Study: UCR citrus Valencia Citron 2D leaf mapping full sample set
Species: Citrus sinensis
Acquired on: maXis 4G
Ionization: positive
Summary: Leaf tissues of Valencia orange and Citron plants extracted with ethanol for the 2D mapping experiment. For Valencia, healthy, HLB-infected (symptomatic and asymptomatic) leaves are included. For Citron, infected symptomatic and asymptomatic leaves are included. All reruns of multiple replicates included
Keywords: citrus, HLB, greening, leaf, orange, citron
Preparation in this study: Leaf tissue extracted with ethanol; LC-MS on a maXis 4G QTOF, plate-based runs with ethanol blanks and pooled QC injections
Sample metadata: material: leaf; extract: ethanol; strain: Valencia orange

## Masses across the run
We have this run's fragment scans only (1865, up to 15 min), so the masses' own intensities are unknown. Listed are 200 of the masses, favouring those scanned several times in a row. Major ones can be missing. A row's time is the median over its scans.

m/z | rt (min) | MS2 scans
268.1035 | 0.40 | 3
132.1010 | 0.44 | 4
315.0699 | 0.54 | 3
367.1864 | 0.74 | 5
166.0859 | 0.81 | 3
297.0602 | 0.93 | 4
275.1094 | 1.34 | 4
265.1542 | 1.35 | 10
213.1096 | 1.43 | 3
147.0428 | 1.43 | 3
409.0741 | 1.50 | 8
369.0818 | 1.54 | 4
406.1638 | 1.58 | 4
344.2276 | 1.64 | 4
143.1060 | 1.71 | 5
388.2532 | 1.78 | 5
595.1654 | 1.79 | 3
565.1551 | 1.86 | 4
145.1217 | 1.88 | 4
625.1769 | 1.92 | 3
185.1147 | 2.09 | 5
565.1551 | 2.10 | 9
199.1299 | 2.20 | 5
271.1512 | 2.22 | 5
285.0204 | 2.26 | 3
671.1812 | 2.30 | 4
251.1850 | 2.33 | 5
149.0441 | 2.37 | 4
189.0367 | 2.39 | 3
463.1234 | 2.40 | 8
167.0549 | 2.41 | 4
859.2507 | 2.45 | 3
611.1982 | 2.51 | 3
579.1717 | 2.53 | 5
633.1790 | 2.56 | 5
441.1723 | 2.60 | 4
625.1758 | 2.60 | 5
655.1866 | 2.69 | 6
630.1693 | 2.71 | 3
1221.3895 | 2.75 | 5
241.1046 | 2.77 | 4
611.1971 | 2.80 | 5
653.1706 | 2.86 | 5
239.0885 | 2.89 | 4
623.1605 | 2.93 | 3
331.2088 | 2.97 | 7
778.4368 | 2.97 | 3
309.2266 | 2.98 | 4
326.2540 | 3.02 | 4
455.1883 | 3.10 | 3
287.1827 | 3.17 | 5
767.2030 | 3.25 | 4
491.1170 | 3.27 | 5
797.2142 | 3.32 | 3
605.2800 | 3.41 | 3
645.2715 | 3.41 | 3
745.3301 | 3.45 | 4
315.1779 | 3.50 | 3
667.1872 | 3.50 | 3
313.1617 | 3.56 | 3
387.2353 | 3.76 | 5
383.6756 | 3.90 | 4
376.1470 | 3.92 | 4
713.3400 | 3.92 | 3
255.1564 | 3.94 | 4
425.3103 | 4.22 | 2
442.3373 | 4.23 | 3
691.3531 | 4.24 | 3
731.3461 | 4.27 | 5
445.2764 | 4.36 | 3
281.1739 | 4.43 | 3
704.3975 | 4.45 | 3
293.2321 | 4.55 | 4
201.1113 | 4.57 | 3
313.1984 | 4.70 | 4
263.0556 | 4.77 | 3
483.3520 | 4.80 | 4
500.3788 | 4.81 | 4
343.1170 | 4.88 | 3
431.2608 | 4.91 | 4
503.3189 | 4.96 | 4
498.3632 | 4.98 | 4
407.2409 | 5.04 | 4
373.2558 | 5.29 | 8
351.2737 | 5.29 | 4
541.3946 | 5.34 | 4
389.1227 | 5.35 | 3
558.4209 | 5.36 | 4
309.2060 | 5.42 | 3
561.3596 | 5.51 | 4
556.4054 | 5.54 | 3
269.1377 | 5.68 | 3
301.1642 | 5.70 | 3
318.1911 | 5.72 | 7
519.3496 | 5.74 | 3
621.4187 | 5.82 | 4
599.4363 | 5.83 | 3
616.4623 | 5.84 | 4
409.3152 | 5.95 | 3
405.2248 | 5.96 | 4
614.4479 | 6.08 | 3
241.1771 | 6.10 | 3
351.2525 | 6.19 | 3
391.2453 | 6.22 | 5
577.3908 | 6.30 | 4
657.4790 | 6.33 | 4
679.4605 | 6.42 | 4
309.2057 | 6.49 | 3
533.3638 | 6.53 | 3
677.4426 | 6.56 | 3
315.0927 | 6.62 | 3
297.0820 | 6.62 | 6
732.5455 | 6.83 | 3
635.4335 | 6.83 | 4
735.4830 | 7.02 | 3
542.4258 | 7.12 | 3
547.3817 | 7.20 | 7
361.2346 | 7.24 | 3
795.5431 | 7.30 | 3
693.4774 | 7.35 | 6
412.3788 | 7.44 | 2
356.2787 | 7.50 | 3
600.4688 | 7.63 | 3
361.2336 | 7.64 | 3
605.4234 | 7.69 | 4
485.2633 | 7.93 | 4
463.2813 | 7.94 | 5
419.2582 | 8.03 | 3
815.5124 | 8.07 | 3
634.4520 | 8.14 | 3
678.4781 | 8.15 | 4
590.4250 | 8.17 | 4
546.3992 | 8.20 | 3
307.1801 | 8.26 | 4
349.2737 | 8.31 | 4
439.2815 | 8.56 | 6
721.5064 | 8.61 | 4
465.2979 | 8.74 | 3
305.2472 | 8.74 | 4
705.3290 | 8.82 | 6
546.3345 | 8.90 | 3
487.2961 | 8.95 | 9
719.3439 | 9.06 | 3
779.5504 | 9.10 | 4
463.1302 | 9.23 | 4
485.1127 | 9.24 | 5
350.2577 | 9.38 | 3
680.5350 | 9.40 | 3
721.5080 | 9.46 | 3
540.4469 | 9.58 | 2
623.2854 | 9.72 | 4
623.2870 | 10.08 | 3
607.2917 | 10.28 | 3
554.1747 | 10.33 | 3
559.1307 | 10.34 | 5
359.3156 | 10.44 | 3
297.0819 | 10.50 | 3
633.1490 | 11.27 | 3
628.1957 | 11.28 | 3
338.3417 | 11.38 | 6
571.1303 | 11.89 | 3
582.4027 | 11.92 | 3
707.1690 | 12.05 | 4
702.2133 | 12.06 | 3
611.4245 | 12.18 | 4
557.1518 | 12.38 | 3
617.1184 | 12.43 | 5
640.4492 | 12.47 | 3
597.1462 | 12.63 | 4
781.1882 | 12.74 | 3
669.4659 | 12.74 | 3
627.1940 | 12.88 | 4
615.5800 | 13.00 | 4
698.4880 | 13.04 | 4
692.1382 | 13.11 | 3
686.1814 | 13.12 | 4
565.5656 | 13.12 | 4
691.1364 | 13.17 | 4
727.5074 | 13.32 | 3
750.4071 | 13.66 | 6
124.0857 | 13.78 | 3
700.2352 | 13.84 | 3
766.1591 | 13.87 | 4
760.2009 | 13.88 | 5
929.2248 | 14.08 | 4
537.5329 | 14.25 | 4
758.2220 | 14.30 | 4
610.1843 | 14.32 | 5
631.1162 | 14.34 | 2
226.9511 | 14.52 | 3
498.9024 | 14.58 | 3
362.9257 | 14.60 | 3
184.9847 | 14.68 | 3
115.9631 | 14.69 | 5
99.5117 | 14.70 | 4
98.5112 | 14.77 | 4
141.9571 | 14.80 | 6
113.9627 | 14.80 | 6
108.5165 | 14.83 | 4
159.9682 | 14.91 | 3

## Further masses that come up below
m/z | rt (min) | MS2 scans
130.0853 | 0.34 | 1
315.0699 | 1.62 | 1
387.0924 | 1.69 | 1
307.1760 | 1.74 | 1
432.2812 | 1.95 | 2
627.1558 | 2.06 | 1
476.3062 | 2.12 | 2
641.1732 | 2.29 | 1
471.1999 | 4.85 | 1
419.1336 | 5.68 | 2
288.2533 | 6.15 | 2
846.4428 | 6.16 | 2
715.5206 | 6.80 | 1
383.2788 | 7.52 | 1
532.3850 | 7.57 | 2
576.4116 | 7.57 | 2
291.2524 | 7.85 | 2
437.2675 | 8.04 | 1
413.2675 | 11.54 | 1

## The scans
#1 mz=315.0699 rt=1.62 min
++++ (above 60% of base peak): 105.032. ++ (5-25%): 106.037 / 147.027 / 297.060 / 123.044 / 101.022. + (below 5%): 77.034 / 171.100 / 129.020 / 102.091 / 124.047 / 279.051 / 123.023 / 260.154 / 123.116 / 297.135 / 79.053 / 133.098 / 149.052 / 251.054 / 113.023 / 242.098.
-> [M+H]+ of C13H14O9; best candidate, uncertain: 2-benzoyloxy-3,4,5-trihydroxyhexanedioic acid, O=C(OC(C(=O)O)C(O)C(O)C(O)C(=O)O)c1ccccc1. Confidence 0.62.
Candidates for C13H14O9 [M+H]+, with the chance of each: 2-benzoyloxy-3,4,5-trihydroxyhexanedioic acid, O=C(OC(C(=O)O)C(O)C(O)C(O)C(=O)O)c1ccccc1: 62%; something else: 38%
Fragment ions: 297.060 C13H13O8+ (loss of H2O); 123.044 C7H7O2+ (loss of C6H8O7); 105.032 C7H5O+; 101.022 C4H5O3+

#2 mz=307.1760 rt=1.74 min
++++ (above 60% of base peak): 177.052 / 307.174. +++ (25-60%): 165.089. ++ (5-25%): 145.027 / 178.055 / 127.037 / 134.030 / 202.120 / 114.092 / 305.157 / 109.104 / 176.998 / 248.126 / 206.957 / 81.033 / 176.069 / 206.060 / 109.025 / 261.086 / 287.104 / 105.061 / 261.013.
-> [M+H]+ of C15H22N4O3; probably Feruloyl agmatine, COc1cc(C=CC(=O)NCCCCNC(=N)N)ccc1O or a near isomer. Confidence 0.75. Class: Cinnamic acids and derivatives.
Candidates for C15H22N4O3 [M+H]+, with the chance of each: Feruloyl agmatine, COc1cc(C=CC(=O)NCCCCNC(=N)N)ccc1O: 43%; something else: 57%
Fragment ions: 307.174 precursor; 248.126 C14H18NO3+ (loss of CH5N3); 202.120 C8H16N3O3+ (loss of C7H7N); 176.069 C10H10NO2+ (loss of C5H13N3O); 145.027 C9H5O2+ (loss of C6H18N4O); 114.092 C6H12NO+ (loss of C9H11N3O2); 81.033 C5H5O+

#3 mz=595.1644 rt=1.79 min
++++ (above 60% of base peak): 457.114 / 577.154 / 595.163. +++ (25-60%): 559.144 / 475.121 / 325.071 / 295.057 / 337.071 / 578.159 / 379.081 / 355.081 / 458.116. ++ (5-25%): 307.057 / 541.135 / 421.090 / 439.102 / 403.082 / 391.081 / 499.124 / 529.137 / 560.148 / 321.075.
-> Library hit: Vicenin 2; C27H30O15; [M+H]+; O=c1cc(-c2ccc(O)cc2)oc2c(C3OC(CO)C(O)C(O)C3O)c(O)c(C3OC(CO)C(O)C(O)C3O)c(O)c12. (Phenylpropanoids and polyketides / Flavonoids).
Fragment ions: 595.163 precursor; 577.154 C27H29O14+ (loss of H2O); 559.144 C27H27O13+ (loss of 2 H2O); 541.135 C27H25O12+ (loss of 3 H2O); 529.137 C26H25O12+; 499.124 C25H23O11+; 475.121 C23H23O11+ (loss of C4H8O4); 355.081 C19H15O7+; 337.071 C19H13O6+; 325.071 C18H13O6+; 321.075 C19H13O5+; 307.057 C18H11O5+; 295.057 C17H11O5+

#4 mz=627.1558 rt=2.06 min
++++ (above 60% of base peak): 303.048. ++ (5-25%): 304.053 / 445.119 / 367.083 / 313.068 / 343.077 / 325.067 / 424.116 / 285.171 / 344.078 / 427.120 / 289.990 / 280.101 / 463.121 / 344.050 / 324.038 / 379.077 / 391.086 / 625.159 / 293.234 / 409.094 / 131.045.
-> [M+H]+ of C27H30O17; a weak lead is q-Gal-glu, O=c1c(OC2OC(CO)C(O)C(O)C2O)c(-c2ccc(O)c(O)c2)oc2cc(OC3OC(CO)C(O)C(O)C3O)cc(O)c12 or something close to it. Confidence 0.51.
Candidates for C27H30O17 [M+H]+, with the chance of each: q-Gal-glu, O=c1c(OC2OC(CO)C(O)C(O)C2O)c(-c2ccc(O)c(O)c2)oc2cc(OC3OC(CO)C(O)C(O)C3O)cc(O)c12: 8%; Quercetin 3-gentiobioside, O=c1c(OC2OC(COC3OC(CO)C(O)C(O)C3O)C(O)C(O)C2O)c(-c2ccc(O)c(O)c2)oc2cc(O)cc(O)c12: 4%; something else: 88%
Fragment ions: 463.121 C22H23O11+ (loss of C5H8O6); 445.119 C15H25O15+ (loss of C12H6O2); 427.120 C19H23O11+; 409.094 C15H21O13+; 391.086 C15H19O12+; 367.083 C20H15O7+; 325.067 C18H13O6+; 313.068 C17H13O6+; 303.048 C15H11O7+; 285.171 C15H25O5+

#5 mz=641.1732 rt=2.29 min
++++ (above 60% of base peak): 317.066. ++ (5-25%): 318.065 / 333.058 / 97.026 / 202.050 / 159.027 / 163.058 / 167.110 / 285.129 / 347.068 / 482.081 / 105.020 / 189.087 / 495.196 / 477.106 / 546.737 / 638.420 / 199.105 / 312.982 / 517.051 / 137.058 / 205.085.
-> [M+H]+ of C28H32O17; probably COc1cc(-c2oc3cc(O)cc(O)c3c(=O)c2OC2OC(CO)C(O)C(O)C2O)ccc1OC1OC(CO)C(O)C(O)C1O or a near isomer. Confidence 0.71. Class: Flavonoids.
Fragment ions: 477.106 C15H25O17+ (loss of C13H8); 333.058 C16H13O8+; 317.066 C16H13O7+; 285.129 C21H17O+; 205.085 C12H13O3+; 137.058 C8H9O2+

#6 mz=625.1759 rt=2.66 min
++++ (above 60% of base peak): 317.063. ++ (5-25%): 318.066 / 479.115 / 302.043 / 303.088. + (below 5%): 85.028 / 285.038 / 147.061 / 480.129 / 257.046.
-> C28H32O16, seen as [M+H]+. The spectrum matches isorhamnetin-3-O-rutinoside, COc1cc(-c2oc3cc(O)cc(O)c3c(=O)c2OC2OC(COC3OC(C)C(O)C(O)C3O)C(O)C(O)C2O)ccc1O (MSI level 2). The spectrum does not separate it from Isorhamnetin 3-O-neohesperidoside (COc1cc(-c2oc3cc(O)cc(O)c3c(=O)c2OC2OC(CO)C(O)C(O)C2OC2OC(C)C(O)C(O)C2O)ccc1O). (Phenylpropanoids and polyketides / Flavonoids).
Fragment ions: 479.115 C22H23O12+ (loss of C6H10O4); 317.063 C16H13O7+; 85.028 C4H5O2+

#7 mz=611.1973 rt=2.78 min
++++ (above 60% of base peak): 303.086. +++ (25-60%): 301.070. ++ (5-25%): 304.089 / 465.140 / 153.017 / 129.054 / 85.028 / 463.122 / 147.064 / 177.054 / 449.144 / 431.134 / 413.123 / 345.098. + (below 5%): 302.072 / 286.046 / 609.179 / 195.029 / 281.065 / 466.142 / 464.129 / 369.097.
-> [M+H]+ of C28H34O15. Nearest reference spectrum Hesperidin, COc1ccc(C2CC(=O)c3c(O)cc(OC4OC(COC5OC(C)C(O)C(O)C5O)C(O)C(O)C4O)cc3O2)cc1O; the fit is partial, so an isomer is as likely. The isomer Neohesperidin (COc1ccc(C2CC(=O)c3c(O)cc(OC4OC(CO)C(O)C(O)C4OC4OC(C)C(O)C(O)C4O)cc3O2)cc1O) fits about as well. Class: Phenylpropanoids and polyketides > Flavonoids.
Fragment ions: 465.140 C22H25O11+ (loss of C6H10O4); 449.144 C22H25O10+ (loss of C6H10O5); 431.134 C22H23O9+ (loss of C6H12O6); 413.123 C22H21O8+ (loss of C6H14O7); 369.097 C20H17O7+; 345.098 C18H17O7+; 303.086 C16H15O6+; 301.070 C16H13O6+; 281.065 C13H13O7+; 195.029 C9H7O5+; 177.054 C10H9O3+; 153.017 C7H5O4+; 147.064 C6H11O4+; 129.054 C6H9O3+; 85.028 C4H5O2+

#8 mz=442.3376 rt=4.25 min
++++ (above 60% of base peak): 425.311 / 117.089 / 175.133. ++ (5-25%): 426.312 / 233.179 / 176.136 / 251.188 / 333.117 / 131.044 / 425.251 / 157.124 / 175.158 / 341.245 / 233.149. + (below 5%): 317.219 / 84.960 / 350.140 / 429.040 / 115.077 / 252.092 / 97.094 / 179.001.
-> [M+NH4]+ of C21H44O8; best candidate, uncertain: PPG (7), CC(O)COC(C)COC(C)COC(C)COC(C)COC(C)COC(C)CO. This scan alone may not settle the call. Confidence 0.59.
Candidates for C21H44O8 [M+NH4]+, with the chance of each: PPG (7), CC(O)COC(C)COC(C)COC(C)COC(C)COC(C)COC(C)CO: 59%; something else: 41%
Fragment ions: 425.311 C21H45O8+ (loss of NH3); 175.133 C9H19O3+

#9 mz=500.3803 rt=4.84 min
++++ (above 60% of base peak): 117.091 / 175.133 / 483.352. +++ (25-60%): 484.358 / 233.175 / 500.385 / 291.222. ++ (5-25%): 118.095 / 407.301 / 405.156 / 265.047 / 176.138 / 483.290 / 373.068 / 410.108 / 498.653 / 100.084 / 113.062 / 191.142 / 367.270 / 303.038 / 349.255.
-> [M+NH4]+ of C24H50O9; probably PPG (8), CC(O)COC(C)COC(C)COC(C)COC(C)COC(C)COC(C)COC(C)CO or a near isomer. Confidence 0.87. Class: Organooxygen compounds.
Candidates for C24H50O9 [M+NH4]+, with the chance of each: PPG (8), CC(O)COC(C)COC(C)COC(C)COC(C)COC(C)COC(C)COC(C)CO: 43%; CC(O)COC(C)COC(C)COC(C)COCC(C)OCC(C)OCC(C)OCC(C)O: 8%; OCCCOCCCOCCCOCCCOCCCOCCCOCCCOCCCO: 4%; something else: 45%
Fragment ions: 483.352 C24H51O9+ (loss of NH3); 407.301 C21H43O7+; 367.270 C18H39O7+ (loss of C6H15NO2); 233.175 C12H25O4+; 191.142 C13H19O+; 175.133 C9H19O3+; 117.091 C6H13O2+

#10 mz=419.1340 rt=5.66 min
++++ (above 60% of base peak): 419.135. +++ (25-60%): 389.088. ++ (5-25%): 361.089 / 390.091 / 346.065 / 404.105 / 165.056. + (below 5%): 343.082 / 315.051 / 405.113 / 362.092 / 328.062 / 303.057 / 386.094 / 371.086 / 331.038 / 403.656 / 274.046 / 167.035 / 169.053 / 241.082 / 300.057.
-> [M+H]+ of C21H22O9; a weak lead is COc1ccc(-c2oc3c(OC)c(OC)c(OC)c(O)c3c(=O)c2OC)cc1OC or something close to it. Confidence 0.58. Class: Flavonoids.
Fragment ions: 419.135 precursor; 389.088 C19H17O9+ (loss of C2H6); 361.089 C18H17O8+ (loss of C3H6O); 343.082 C18H15O7+ (loss of C3H8O2); 315.051 C16H11O7+ (loss of C5H12O2); 167.035 C8H7O4+; 165.056 C9H9O3+

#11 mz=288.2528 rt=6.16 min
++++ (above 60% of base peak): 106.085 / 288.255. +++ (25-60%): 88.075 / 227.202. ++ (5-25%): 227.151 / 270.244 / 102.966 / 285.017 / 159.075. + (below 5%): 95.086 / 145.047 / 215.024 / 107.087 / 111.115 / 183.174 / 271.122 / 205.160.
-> [M+H]+ of C16H33NO3: Lauryl diethanolamide, CCCCCCCCCCCC(=O)N(CCO)CCO, or an isomer much like it. Confidence 0.96. Class: Fatty Acyls.
Candidates for C16H33NO3 [M+H]+, with the chance of each: Lauryl diethanolamide, CCCCCCCCCCCC(=O)N(CCO)CCO: 15%; something else: 85%
Fragment ions: 288.255 precursor; 270.244 C16H32NO2+ (loss of H2O); 111.115 C8H15+ (loss of C8H19NO3); 106.085 C4H12NO2+ (loss of C12H22O); 95.086 C7H11+; 88.075 C4H10NO+

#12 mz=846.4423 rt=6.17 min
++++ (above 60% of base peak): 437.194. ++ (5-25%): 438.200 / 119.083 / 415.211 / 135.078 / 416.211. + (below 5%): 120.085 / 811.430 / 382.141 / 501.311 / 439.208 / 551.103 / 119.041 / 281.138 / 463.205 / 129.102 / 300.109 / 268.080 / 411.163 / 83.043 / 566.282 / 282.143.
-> [2M+NH4]+ of C24H30O6; probably Dimethyldibenzylidene sorbitol, Cc1ccc(C2OC3COC(c4ccc(C)c(C)c4)OC3C(C(O)CO)O2)cc1C or a near isomer. Another ion of the same compound would help confirm this. Confidence 0.74.
Fragment ions: 437.194 C26H29O6+; 416.211 C16H34NO11+; 415.211 C24H31O6+

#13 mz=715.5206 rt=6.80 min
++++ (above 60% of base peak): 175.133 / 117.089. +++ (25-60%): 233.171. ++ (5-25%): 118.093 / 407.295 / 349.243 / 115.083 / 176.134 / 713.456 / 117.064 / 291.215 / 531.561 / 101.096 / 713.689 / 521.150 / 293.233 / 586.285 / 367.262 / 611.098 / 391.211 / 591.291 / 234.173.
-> Likely PPG (12), CC(O)COC(C)COC(C)COC(C)COC(C)COC(C)COC(C)COC(C)COC(C)COC(C)COC(C)COC(C)CO (C36H74O13, [M+H]+). Confidence 0.83. Class: Organooxygen compounds.
Candidates for C36H74O13 [M+H]+, with the chance of each: PPG (12), CC(O)COC(C)COC(C)COC(C)COC(C)COC(C)COC(C)COC(C)COC(C)COC(C)COC(C)COC(C)CO: 83%; something else: 17%
Fragment ions: 391.211 C22H31O6+; 367.262 C25H35O2+; 293.233 C15H33O5+; 291.215 C15H31O5+; 175.133 C9H19O3+; 117.089 C6H13O2+; 101.096 C6H13O+

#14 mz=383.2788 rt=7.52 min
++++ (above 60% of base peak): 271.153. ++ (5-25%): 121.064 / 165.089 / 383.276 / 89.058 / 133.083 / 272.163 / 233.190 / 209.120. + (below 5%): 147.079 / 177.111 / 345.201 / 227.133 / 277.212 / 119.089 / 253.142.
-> [M+H]+ of C22H38O5; best candidate, uncertain: Triton X-45(n=4), CC(C)(C)CC(C)(C)c1ccc(OCCOCCOCCOCCO)cc1. Confidence 0.68. Class: Benzene and substituted derivatives.
Candidates for C22H38O5 [M+H]+, with the chance of each: Triton X-45(n=4), CC(C)(C)CC(C)(C)c1ccc(OCCOCCOCCOCCO)cc1: 68%; CCCCCC(C)(C)c1ccc(OCCOCCOCCOCCO)cc1: 4%; something else: 28%
Fragment ions: 383.276 precursor; 271.153 C14H23O5+ (loss of C8H16); 233.190 C16H25O+ (loss of C6H14O4); 165.089 C10H13O2+; 147.079 C10H11O+; 121.064 C8H9O+

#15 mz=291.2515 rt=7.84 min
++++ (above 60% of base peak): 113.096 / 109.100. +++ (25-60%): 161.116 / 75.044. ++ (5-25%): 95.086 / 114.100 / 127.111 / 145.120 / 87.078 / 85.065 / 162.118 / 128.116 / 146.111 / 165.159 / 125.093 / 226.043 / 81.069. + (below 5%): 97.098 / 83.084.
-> [M+H]+ of C16H34O4; best candidate, uncertain: Luperox 101, CC(C)(C)OOC(C)(C)CCC(C)(C)OOC(C)(C)C. Confidence 0.65.
Candidates for C16H34O4 [M+H]+, with the chance of each: Luperox 101, CC(C)(C)OOC(C)(C)CCC(C)(C)OOC(C)(C)C: 65%; something else: 35%
Fragment ions: 161.116 C8H17O3+ (loss of C8H18O); 127.111 C8H15O+; 113.096 C7H13O+; 109.100 C8H13+; 95.086 C7H11+; 85.065 C5H9O+; 83.084 C6H11+; 81.069 C6H9+; 75.044 C3H7O2+

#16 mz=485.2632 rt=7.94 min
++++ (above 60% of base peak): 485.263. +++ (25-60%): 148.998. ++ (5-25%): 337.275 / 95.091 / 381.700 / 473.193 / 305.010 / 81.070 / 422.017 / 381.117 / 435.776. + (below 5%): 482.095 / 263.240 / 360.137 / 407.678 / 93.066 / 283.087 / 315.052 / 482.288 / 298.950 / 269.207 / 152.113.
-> [M+Na]+ of C23H43O7P; probably CCCCCC=CCC=CCCCCCCCC(=O)OCC(O)COP(=O)(O)OCC or a near isomer.

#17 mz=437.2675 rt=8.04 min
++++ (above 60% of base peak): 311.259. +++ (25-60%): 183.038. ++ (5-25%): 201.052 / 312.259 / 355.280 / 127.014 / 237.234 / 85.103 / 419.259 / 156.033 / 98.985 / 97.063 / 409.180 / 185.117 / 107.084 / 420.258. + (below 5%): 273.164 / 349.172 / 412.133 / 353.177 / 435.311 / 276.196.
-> Probably LPA 18:1, C21H41O7P, as [M+H]+. This scan alone may not settle the call. Confidence 0.71.
Fragment ions: 311.259 C19H35O3+ (loss of C2H7O4P); 185.117 C10H17O3+; 127.014 C2H8O4P+; 107.084 C8H11+; 98.985 H4O4P+; 97.063 C6H9O+

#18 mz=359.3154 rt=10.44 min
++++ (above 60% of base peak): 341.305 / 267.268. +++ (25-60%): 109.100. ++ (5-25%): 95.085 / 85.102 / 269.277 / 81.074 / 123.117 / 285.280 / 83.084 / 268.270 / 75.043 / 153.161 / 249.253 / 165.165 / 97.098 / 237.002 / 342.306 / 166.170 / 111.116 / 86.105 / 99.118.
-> C21H42O4, [M+H]+: MG 18:0 or an isomer (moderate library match). Class: monoacylglycerol.
Fragment ions: 341.305 C21H41O3+ (loss of H2O); 285.280 C18H37O2+ (loss of C3H6O2); 267.268 C18H35O+ (loss of C3H8O3); 123.117 C9H15+; 111.116 C8H15+; 109.100 C8H13+; 95.085 C7H11+; 85.102 C6H13+; 83.084 C6H11+; 75.043 C3H7O2+

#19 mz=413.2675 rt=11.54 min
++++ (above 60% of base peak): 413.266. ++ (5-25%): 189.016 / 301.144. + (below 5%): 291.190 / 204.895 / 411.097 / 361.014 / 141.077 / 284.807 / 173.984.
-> [M+Na]+ of C24H38O4; a weak lead is Dioctyl Phthalate, CCCCCCCCOC(=O)c1ccccc1C(=O)OCCCCCCCC or something close to it.

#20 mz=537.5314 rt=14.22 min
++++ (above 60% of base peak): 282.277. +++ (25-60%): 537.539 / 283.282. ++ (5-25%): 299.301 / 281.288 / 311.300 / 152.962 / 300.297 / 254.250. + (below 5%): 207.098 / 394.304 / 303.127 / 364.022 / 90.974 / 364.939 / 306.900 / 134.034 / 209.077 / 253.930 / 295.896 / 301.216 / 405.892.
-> [M+H]+ of C34H68N2O2; a weak lead is N-[2-(hexadecanoylamino)ethyl]hexadecanamide, CCCCCCCCCCCCCCCC(=O)NCCNC(=O)CCCCCCCCCCCCCCC or something close to it. This scan alone may not settle the call. Confidence 0.70.
Fragment ions: 537.539 precursor; 282.277 C18H36NO+

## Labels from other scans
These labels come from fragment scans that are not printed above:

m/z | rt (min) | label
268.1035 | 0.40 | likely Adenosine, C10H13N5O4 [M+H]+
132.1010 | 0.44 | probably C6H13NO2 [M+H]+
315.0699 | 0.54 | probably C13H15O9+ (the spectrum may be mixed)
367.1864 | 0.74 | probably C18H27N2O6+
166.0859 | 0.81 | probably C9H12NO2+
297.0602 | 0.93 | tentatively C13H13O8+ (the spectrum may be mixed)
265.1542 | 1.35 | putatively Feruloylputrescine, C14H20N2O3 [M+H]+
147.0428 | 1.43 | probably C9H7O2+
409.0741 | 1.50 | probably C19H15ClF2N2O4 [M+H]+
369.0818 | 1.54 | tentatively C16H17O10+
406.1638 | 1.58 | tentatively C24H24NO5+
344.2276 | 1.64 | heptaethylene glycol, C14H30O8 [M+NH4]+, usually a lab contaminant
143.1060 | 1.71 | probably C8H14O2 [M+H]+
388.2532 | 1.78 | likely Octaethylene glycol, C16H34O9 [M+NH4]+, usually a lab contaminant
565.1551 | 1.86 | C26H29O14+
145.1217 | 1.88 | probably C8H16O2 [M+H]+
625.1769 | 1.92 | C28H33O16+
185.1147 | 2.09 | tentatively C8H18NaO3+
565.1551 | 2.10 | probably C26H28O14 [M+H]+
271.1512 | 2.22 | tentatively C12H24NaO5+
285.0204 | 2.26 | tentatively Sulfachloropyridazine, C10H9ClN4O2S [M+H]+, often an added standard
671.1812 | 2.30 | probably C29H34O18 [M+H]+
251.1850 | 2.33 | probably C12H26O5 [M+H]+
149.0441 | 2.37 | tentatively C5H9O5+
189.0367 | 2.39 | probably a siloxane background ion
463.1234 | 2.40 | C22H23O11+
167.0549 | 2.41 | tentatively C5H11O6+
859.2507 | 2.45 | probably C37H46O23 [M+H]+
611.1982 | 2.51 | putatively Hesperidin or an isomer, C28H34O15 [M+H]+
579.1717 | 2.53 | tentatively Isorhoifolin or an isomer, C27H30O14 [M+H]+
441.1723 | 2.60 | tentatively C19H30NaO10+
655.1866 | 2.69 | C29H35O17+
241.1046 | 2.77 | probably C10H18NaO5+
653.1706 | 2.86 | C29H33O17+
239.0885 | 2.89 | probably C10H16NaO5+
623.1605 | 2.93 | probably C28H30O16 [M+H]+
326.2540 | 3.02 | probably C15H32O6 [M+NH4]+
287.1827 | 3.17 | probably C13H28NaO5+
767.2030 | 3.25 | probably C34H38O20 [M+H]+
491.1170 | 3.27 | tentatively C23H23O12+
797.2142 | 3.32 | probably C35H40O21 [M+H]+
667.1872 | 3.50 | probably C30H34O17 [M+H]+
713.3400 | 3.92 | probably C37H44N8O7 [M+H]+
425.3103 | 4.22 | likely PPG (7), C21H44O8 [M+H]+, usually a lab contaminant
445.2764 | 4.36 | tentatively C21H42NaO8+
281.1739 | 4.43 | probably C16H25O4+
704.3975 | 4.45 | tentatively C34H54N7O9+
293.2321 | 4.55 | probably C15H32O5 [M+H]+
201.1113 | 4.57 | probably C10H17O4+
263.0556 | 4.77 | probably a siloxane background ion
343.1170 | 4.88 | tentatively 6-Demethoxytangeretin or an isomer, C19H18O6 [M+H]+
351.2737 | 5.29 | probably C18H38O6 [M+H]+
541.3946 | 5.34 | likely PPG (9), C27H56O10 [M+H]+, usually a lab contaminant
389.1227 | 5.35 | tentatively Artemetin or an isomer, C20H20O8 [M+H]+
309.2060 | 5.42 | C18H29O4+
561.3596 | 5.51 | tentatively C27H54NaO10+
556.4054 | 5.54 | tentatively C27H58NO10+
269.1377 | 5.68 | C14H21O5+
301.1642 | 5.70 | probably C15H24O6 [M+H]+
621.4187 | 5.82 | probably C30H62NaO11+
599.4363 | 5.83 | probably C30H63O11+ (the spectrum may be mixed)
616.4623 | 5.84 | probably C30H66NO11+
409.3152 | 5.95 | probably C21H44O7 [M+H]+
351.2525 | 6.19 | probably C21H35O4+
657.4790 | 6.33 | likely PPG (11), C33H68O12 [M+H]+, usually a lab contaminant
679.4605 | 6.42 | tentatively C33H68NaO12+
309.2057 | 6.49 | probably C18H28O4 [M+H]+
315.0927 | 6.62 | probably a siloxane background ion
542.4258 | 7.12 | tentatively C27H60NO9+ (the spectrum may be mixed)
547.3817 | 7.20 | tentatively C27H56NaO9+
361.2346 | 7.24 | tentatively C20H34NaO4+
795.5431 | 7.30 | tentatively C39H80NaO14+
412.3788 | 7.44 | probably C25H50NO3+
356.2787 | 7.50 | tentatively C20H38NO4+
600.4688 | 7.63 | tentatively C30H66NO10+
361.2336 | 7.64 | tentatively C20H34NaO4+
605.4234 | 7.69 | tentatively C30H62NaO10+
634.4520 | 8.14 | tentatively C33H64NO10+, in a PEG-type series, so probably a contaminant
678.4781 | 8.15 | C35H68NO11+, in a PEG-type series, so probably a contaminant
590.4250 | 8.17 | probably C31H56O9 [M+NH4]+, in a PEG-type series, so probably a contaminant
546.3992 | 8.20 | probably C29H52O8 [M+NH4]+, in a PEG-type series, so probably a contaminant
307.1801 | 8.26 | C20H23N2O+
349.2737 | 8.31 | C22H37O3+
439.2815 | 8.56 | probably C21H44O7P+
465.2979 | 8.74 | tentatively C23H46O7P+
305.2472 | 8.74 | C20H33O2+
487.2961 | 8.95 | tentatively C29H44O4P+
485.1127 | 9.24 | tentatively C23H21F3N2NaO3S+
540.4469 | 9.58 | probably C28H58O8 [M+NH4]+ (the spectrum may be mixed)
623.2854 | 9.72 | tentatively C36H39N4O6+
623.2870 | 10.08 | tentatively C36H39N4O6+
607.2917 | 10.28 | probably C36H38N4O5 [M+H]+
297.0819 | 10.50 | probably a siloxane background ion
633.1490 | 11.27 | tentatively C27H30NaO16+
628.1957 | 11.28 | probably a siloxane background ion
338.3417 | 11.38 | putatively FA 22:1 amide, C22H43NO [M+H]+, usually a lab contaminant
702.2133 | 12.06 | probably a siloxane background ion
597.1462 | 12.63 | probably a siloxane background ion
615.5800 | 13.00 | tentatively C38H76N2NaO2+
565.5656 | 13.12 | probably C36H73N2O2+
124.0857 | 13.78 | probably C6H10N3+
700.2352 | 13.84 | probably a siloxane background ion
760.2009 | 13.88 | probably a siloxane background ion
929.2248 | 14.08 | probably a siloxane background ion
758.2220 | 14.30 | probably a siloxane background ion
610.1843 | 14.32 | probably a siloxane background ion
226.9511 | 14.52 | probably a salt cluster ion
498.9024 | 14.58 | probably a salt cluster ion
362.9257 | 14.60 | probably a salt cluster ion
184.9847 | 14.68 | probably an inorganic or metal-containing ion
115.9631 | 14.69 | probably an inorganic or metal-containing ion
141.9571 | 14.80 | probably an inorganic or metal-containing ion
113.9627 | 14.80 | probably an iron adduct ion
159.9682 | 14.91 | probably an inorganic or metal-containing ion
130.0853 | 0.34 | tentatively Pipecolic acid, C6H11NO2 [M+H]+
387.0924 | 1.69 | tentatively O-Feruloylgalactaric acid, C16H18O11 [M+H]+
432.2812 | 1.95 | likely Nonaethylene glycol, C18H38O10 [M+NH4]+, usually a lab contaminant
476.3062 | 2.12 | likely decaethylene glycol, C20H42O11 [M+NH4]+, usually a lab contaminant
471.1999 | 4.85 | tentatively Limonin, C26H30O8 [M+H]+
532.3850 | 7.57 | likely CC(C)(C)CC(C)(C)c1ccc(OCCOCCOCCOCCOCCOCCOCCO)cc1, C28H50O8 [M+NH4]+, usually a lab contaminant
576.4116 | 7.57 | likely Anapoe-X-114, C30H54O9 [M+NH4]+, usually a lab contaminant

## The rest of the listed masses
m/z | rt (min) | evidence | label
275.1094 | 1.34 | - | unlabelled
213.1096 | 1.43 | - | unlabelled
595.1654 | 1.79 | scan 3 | putatively Vicenin 2, C27H30O15 [M+H]+
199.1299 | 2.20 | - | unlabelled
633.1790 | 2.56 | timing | probably [M+Na]+ of the molecule that gives 611.1982 (putatively Hesperidin or an isomer)
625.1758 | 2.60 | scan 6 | putatively isorhamnetin-3-O-rutinoside or an isomer, C28H32O16 [M+H]+
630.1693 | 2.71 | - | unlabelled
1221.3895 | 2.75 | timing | probably [2M+H]+ of the molecule that gives 611.1971 (tentatively Hesperidin or an isomer)
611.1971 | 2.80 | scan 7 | tentatively Hesperidin or an isomer, C28H34O15 [M+H]+
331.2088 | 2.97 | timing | probably [M+Na]+ of the molecule that gives 326.2540 (C15H32O6)
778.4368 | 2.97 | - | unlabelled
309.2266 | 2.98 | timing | probably [M+H]+ of the molecule that gives 326.2540 (C15H32O6)
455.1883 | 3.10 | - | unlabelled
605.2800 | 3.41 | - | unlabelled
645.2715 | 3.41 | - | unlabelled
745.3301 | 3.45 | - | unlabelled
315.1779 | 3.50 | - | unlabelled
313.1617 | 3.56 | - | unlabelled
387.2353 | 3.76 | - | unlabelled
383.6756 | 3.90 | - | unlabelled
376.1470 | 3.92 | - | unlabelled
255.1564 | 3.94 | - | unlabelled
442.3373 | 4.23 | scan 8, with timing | probably [M+NH4]+ of the molecule that gives 425.3103 (likely PPG (7)), usually a lab contaminant
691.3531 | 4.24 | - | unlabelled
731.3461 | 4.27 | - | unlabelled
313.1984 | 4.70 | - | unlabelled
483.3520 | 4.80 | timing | probably [M+H]+ of the molecule that gives 500.3788 (likely PPG (8) or an isomer), usually a lab contaminant
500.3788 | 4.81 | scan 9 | likely PPG (8) or an isomer, C24H50O9 [M+NH4]+, usually a lab contaminant
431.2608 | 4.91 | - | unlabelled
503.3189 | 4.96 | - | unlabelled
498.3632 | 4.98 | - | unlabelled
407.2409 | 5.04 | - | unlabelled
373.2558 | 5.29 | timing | probably [M+Na]+ of the molecule that gives 351.2737 (C18H38O6)
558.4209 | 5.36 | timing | probably [M+NH4]+ of the molecule that gives 541.3946 (likely PPG (9)), usually a lab contaminant
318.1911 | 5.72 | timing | probably [M+NH4]+ of the molecule that gives 301.1642 (C15H24O6)
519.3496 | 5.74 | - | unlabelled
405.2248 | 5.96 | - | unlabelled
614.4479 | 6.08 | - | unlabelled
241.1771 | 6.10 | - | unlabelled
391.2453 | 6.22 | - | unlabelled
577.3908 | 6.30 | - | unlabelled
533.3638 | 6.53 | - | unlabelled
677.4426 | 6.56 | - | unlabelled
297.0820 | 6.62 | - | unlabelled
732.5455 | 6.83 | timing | probably [M+NH4]+ of the molecule that gives 715.5206 (likely PPG (12)), usually a lab contaminant
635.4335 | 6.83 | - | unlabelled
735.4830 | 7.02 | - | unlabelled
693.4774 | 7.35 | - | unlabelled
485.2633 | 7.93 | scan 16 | likely CCCCCC=CCC=CCCCCCCCC(=O)OCC(O)COP(=O)(O)OCC or an isomer, C23H43O7P [M+Na]+
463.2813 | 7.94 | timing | probably [M+H]+ of the molecule that gives 485.2633 (likely CCCCCC=CCC=CCCCCCCCC(=O)OCC(O)COP(=O)(O)OCC or an isomer)
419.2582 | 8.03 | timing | probably [M+H-H2O]+ of the molecule that gives 437.2675 (likely LPA 18:1)
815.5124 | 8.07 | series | probably a PEG-type polymer or detergent, in a series with steps of C2H4O
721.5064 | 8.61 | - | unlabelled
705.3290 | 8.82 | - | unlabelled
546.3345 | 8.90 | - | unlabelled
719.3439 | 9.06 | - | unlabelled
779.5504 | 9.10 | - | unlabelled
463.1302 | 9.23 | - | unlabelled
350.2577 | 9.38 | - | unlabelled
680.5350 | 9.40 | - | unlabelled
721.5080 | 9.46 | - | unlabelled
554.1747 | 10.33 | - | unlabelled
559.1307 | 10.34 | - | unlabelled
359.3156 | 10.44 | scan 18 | tentatively MG 18:0 or an isomer, C21H42O4 [M+H]+
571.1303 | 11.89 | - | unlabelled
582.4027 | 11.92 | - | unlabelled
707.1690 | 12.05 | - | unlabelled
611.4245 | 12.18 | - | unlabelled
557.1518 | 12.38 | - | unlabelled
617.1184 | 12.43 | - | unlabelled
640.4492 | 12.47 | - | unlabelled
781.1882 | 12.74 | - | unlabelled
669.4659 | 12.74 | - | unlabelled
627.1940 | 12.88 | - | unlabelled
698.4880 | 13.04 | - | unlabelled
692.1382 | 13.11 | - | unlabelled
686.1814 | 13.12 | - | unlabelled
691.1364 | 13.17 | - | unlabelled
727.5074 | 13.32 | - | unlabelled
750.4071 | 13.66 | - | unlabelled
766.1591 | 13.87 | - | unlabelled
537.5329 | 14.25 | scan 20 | tentatively N-[2-(hexadecanoylamino)ethyl]hexadecanamide or an isomer, C34H68N2O2 [M+H]+, usually a lab contaminant
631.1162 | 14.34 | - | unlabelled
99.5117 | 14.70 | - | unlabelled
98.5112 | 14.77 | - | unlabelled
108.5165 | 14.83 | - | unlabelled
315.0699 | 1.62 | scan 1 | tentatively 2-benzoyloxy-3,4,5-trihydroxyhexanedioic acid, C13H14O9 [M+H]+
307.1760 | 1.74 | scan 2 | likely Feruloyl agmatine or an isomer, C15H22N4O3 [M+H]+
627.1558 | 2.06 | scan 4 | tentatively q-Gal-glu or an isomer, C27H30O17 [M+H]+
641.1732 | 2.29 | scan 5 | likely COc1cc(-c2oc3cc(O)cc(O)c3c(=O)c2OC2OC(CO)C(O)C(O)C2O)ccc1OC1OC(CO)C(O)C(O)C1O or an isomer, C28H32O17 [M+H]+
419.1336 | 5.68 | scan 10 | tentatively COc1ccc(-c2oc3c(OC)c(OC)c(OC)c(O)c3c(=O)c2OC)cc1OC or an isomer, C21H22O9 [M+H]+
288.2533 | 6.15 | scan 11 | Lauryl diethanolamide or an isomer, C16H33NO3 [M+H]+, usually a lab contaminant
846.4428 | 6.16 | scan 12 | likely Dimethyldibenzylidene sorbitol or an isomer, C24H30O6 [2M+NH4]+
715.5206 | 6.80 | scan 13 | likely PPG (12), C36H74O13 [M+H]+, usually a lab contaminant
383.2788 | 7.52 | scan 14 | tentatively Triton X-45(n=4), C22H38O5 [M+H]+, usually a lab contaminant
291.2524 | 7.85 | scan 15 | tentatively Luperox 101, C16H34O4 [M+H]+, usually a lab contaminant
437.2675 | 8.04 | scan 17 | likely LPA 18:1, C21H41O7P [M+H]+
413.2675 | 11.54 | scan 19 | tentatively Dioctyl Phthalate or an isomer, C24H38O4 [M+Na]+, usually a lab contaminant

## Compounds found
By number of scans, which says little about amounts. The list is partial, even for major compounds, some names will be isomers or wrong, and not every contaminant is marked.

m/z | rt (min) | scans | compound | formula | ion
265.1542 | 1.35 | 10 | putatively Feruloylputrescine | C14H20N2O3 | [M+H]+
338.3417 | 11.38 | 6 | putatively FA 22:1 amide, usually a lab contaminant | C22H43NO | [M+H]+
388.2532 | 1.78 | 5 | likely Octaethylene glycol, usually a lab contaminant | C16H34O9 | [M+NH4]+
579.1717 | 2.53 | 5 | tentatively Isorhoifolin or an isomer | C27H30O14 | [M+H]+
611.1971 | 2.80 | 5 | tentatively Hesperidin or an isomer | C28H34O15 | [M+H]+
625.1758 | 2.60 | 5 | putatively isorhamnetin-3-O-rutinoside or an isomer | C28H32O16 | [M+H]+
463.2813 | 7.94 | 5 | likely CCCCCC=CCC=CCCCCCCCC(=O)OCC(O)COP(=O)(O)OCC or an isomer | C23H43O7P | probably [M+H]+
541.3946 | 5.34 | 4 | likely PPG (9), usually a lab contaminant | C27H56O10 | [M+H]+
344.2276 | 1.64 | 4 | heptaethylene glycol, usually a lab contaminant | C14H30O8 | [M+NH4]+
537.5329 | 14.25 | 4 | tentatively N-[2-(hexadecanoylamino)ethyl]hexadecanamide or an isomer, usually a lab contaminant | C34H68N2O2 | [M+H]+
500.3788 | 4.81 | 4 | likely PPG (8) or an isomer, usually a lab contaminant | C24H50O9 | [M+NH4]+
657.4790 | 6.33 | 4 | likely PPG (11), usually a lab contaminant | C33H68O12 | [M+H]+
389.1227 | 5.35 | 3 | tentatively Artemetin or an isomer | C20H20O8 | [M+H]+
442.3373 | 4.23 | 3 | likely PPG (7), usually a lab contaminant | C21H44O8 | probably [M+NH4]+
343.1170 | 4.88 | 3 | tentatively 6-Demethoxytangeretin or an isomer | C19H18O6 | [M+H]+
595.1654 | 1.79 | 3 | putatively Vicenin 2 | C27H30O15 | [M+H]+
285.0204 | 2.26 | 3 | tentatively Sulfachloropyridazine, often an added standard | C10H9ClN4O2S | [M+H]+
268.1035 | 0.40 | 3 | likely Adenosine | C10H13N5O4 | [M+H]+
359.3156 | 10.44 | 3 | tentatively MG 18:0 or an isomer | C21H42O4 | [M+H]+
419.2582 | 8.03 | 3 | likely LPA 18:1 | C21H41O7P | probably [M+H-H2O]+
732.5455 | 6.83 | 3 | likely PPG (12), usually a lab contaminant | C36H74O13 | probably [M+NH4]+
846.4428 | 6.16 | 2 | likely Dimethyldibenzylidene sorbitol or an isomer | C24H30O6 | [2M+NH4]+
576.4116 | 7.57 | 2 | likely Anapoe-X-114, usually a lab contaminant | C30H54O9 | [M+NH4]+
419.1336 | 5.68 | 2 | tentatively COc1ccc(-c2oc3c(OC)c(OC)c(OC)c(O)c3c(=O)c2OC)cc1OC or an isomer | C21H22O9 | [M+H]+
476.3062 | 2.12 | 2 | likely decaethylene glycol, usually a lab contaminant | C20H42O11 | [M+NH4]+
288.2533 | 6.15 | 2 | Lauryl diethanolamide or an isomer, usually a lab contaminant | C16H33NO3 | [M+H]+
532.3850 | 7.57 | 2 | likely CC(C)(C)CC(C)(C)c1ccc(OCCOCCOCCOCCOCCOCCOCCO)cc1, usually a lab contaminant | C28H50O8 | [M+NH4]+
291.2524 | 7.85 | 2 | tentatively Luperox 101, usually a lab contaminant | C16H34O4 | [M+H]+
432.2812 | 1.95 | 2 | likely Nonaethylene glycol, usually a lab contaminant | C18H38O10 | [M+NH4]+
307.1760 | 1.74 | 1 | likely Feruloyl agmatine or an isomer | C15H22N4O3 | [M+H]+
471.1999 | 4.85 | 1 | tentatively Limonin | C26H30O8 | [M+H]+
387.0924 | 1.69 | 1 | tentatively O-Feruloylgalactaric acid | C16H18O11 | [M+H]+
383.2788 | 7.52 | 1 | tentatively Triton X-45(n=4), usually a lab contaminant | C22H38O5 | [M+H]+
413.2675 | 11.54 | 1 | tentatively Dioctyl Phthalate or an isomer, usually a lab contaminant | C24H38O4 | [M+Na]+
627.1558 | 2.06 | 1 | tentatively q-Gal-glu or an isomer | C27H30O17 | [M+H]+
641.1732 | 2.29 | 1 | likely COc1cc(-c2oc3cc(O)cc(O)c3c(=O)c2OC2OC(CO)C(O)C(O)C2O)ccc1OC1OC(CO)C(O)C(O)C1O or an isomer | C28H32O17 | [M+H]+
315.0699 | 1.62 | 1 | tentatively 2-benzoyloxy-3,4,5-trihydroxyhexanedioic acid | C13H14O9 | [M+H]+
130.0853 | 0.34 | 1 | tentatively Pipecolic acid | C6H11NO2 | [M+H]+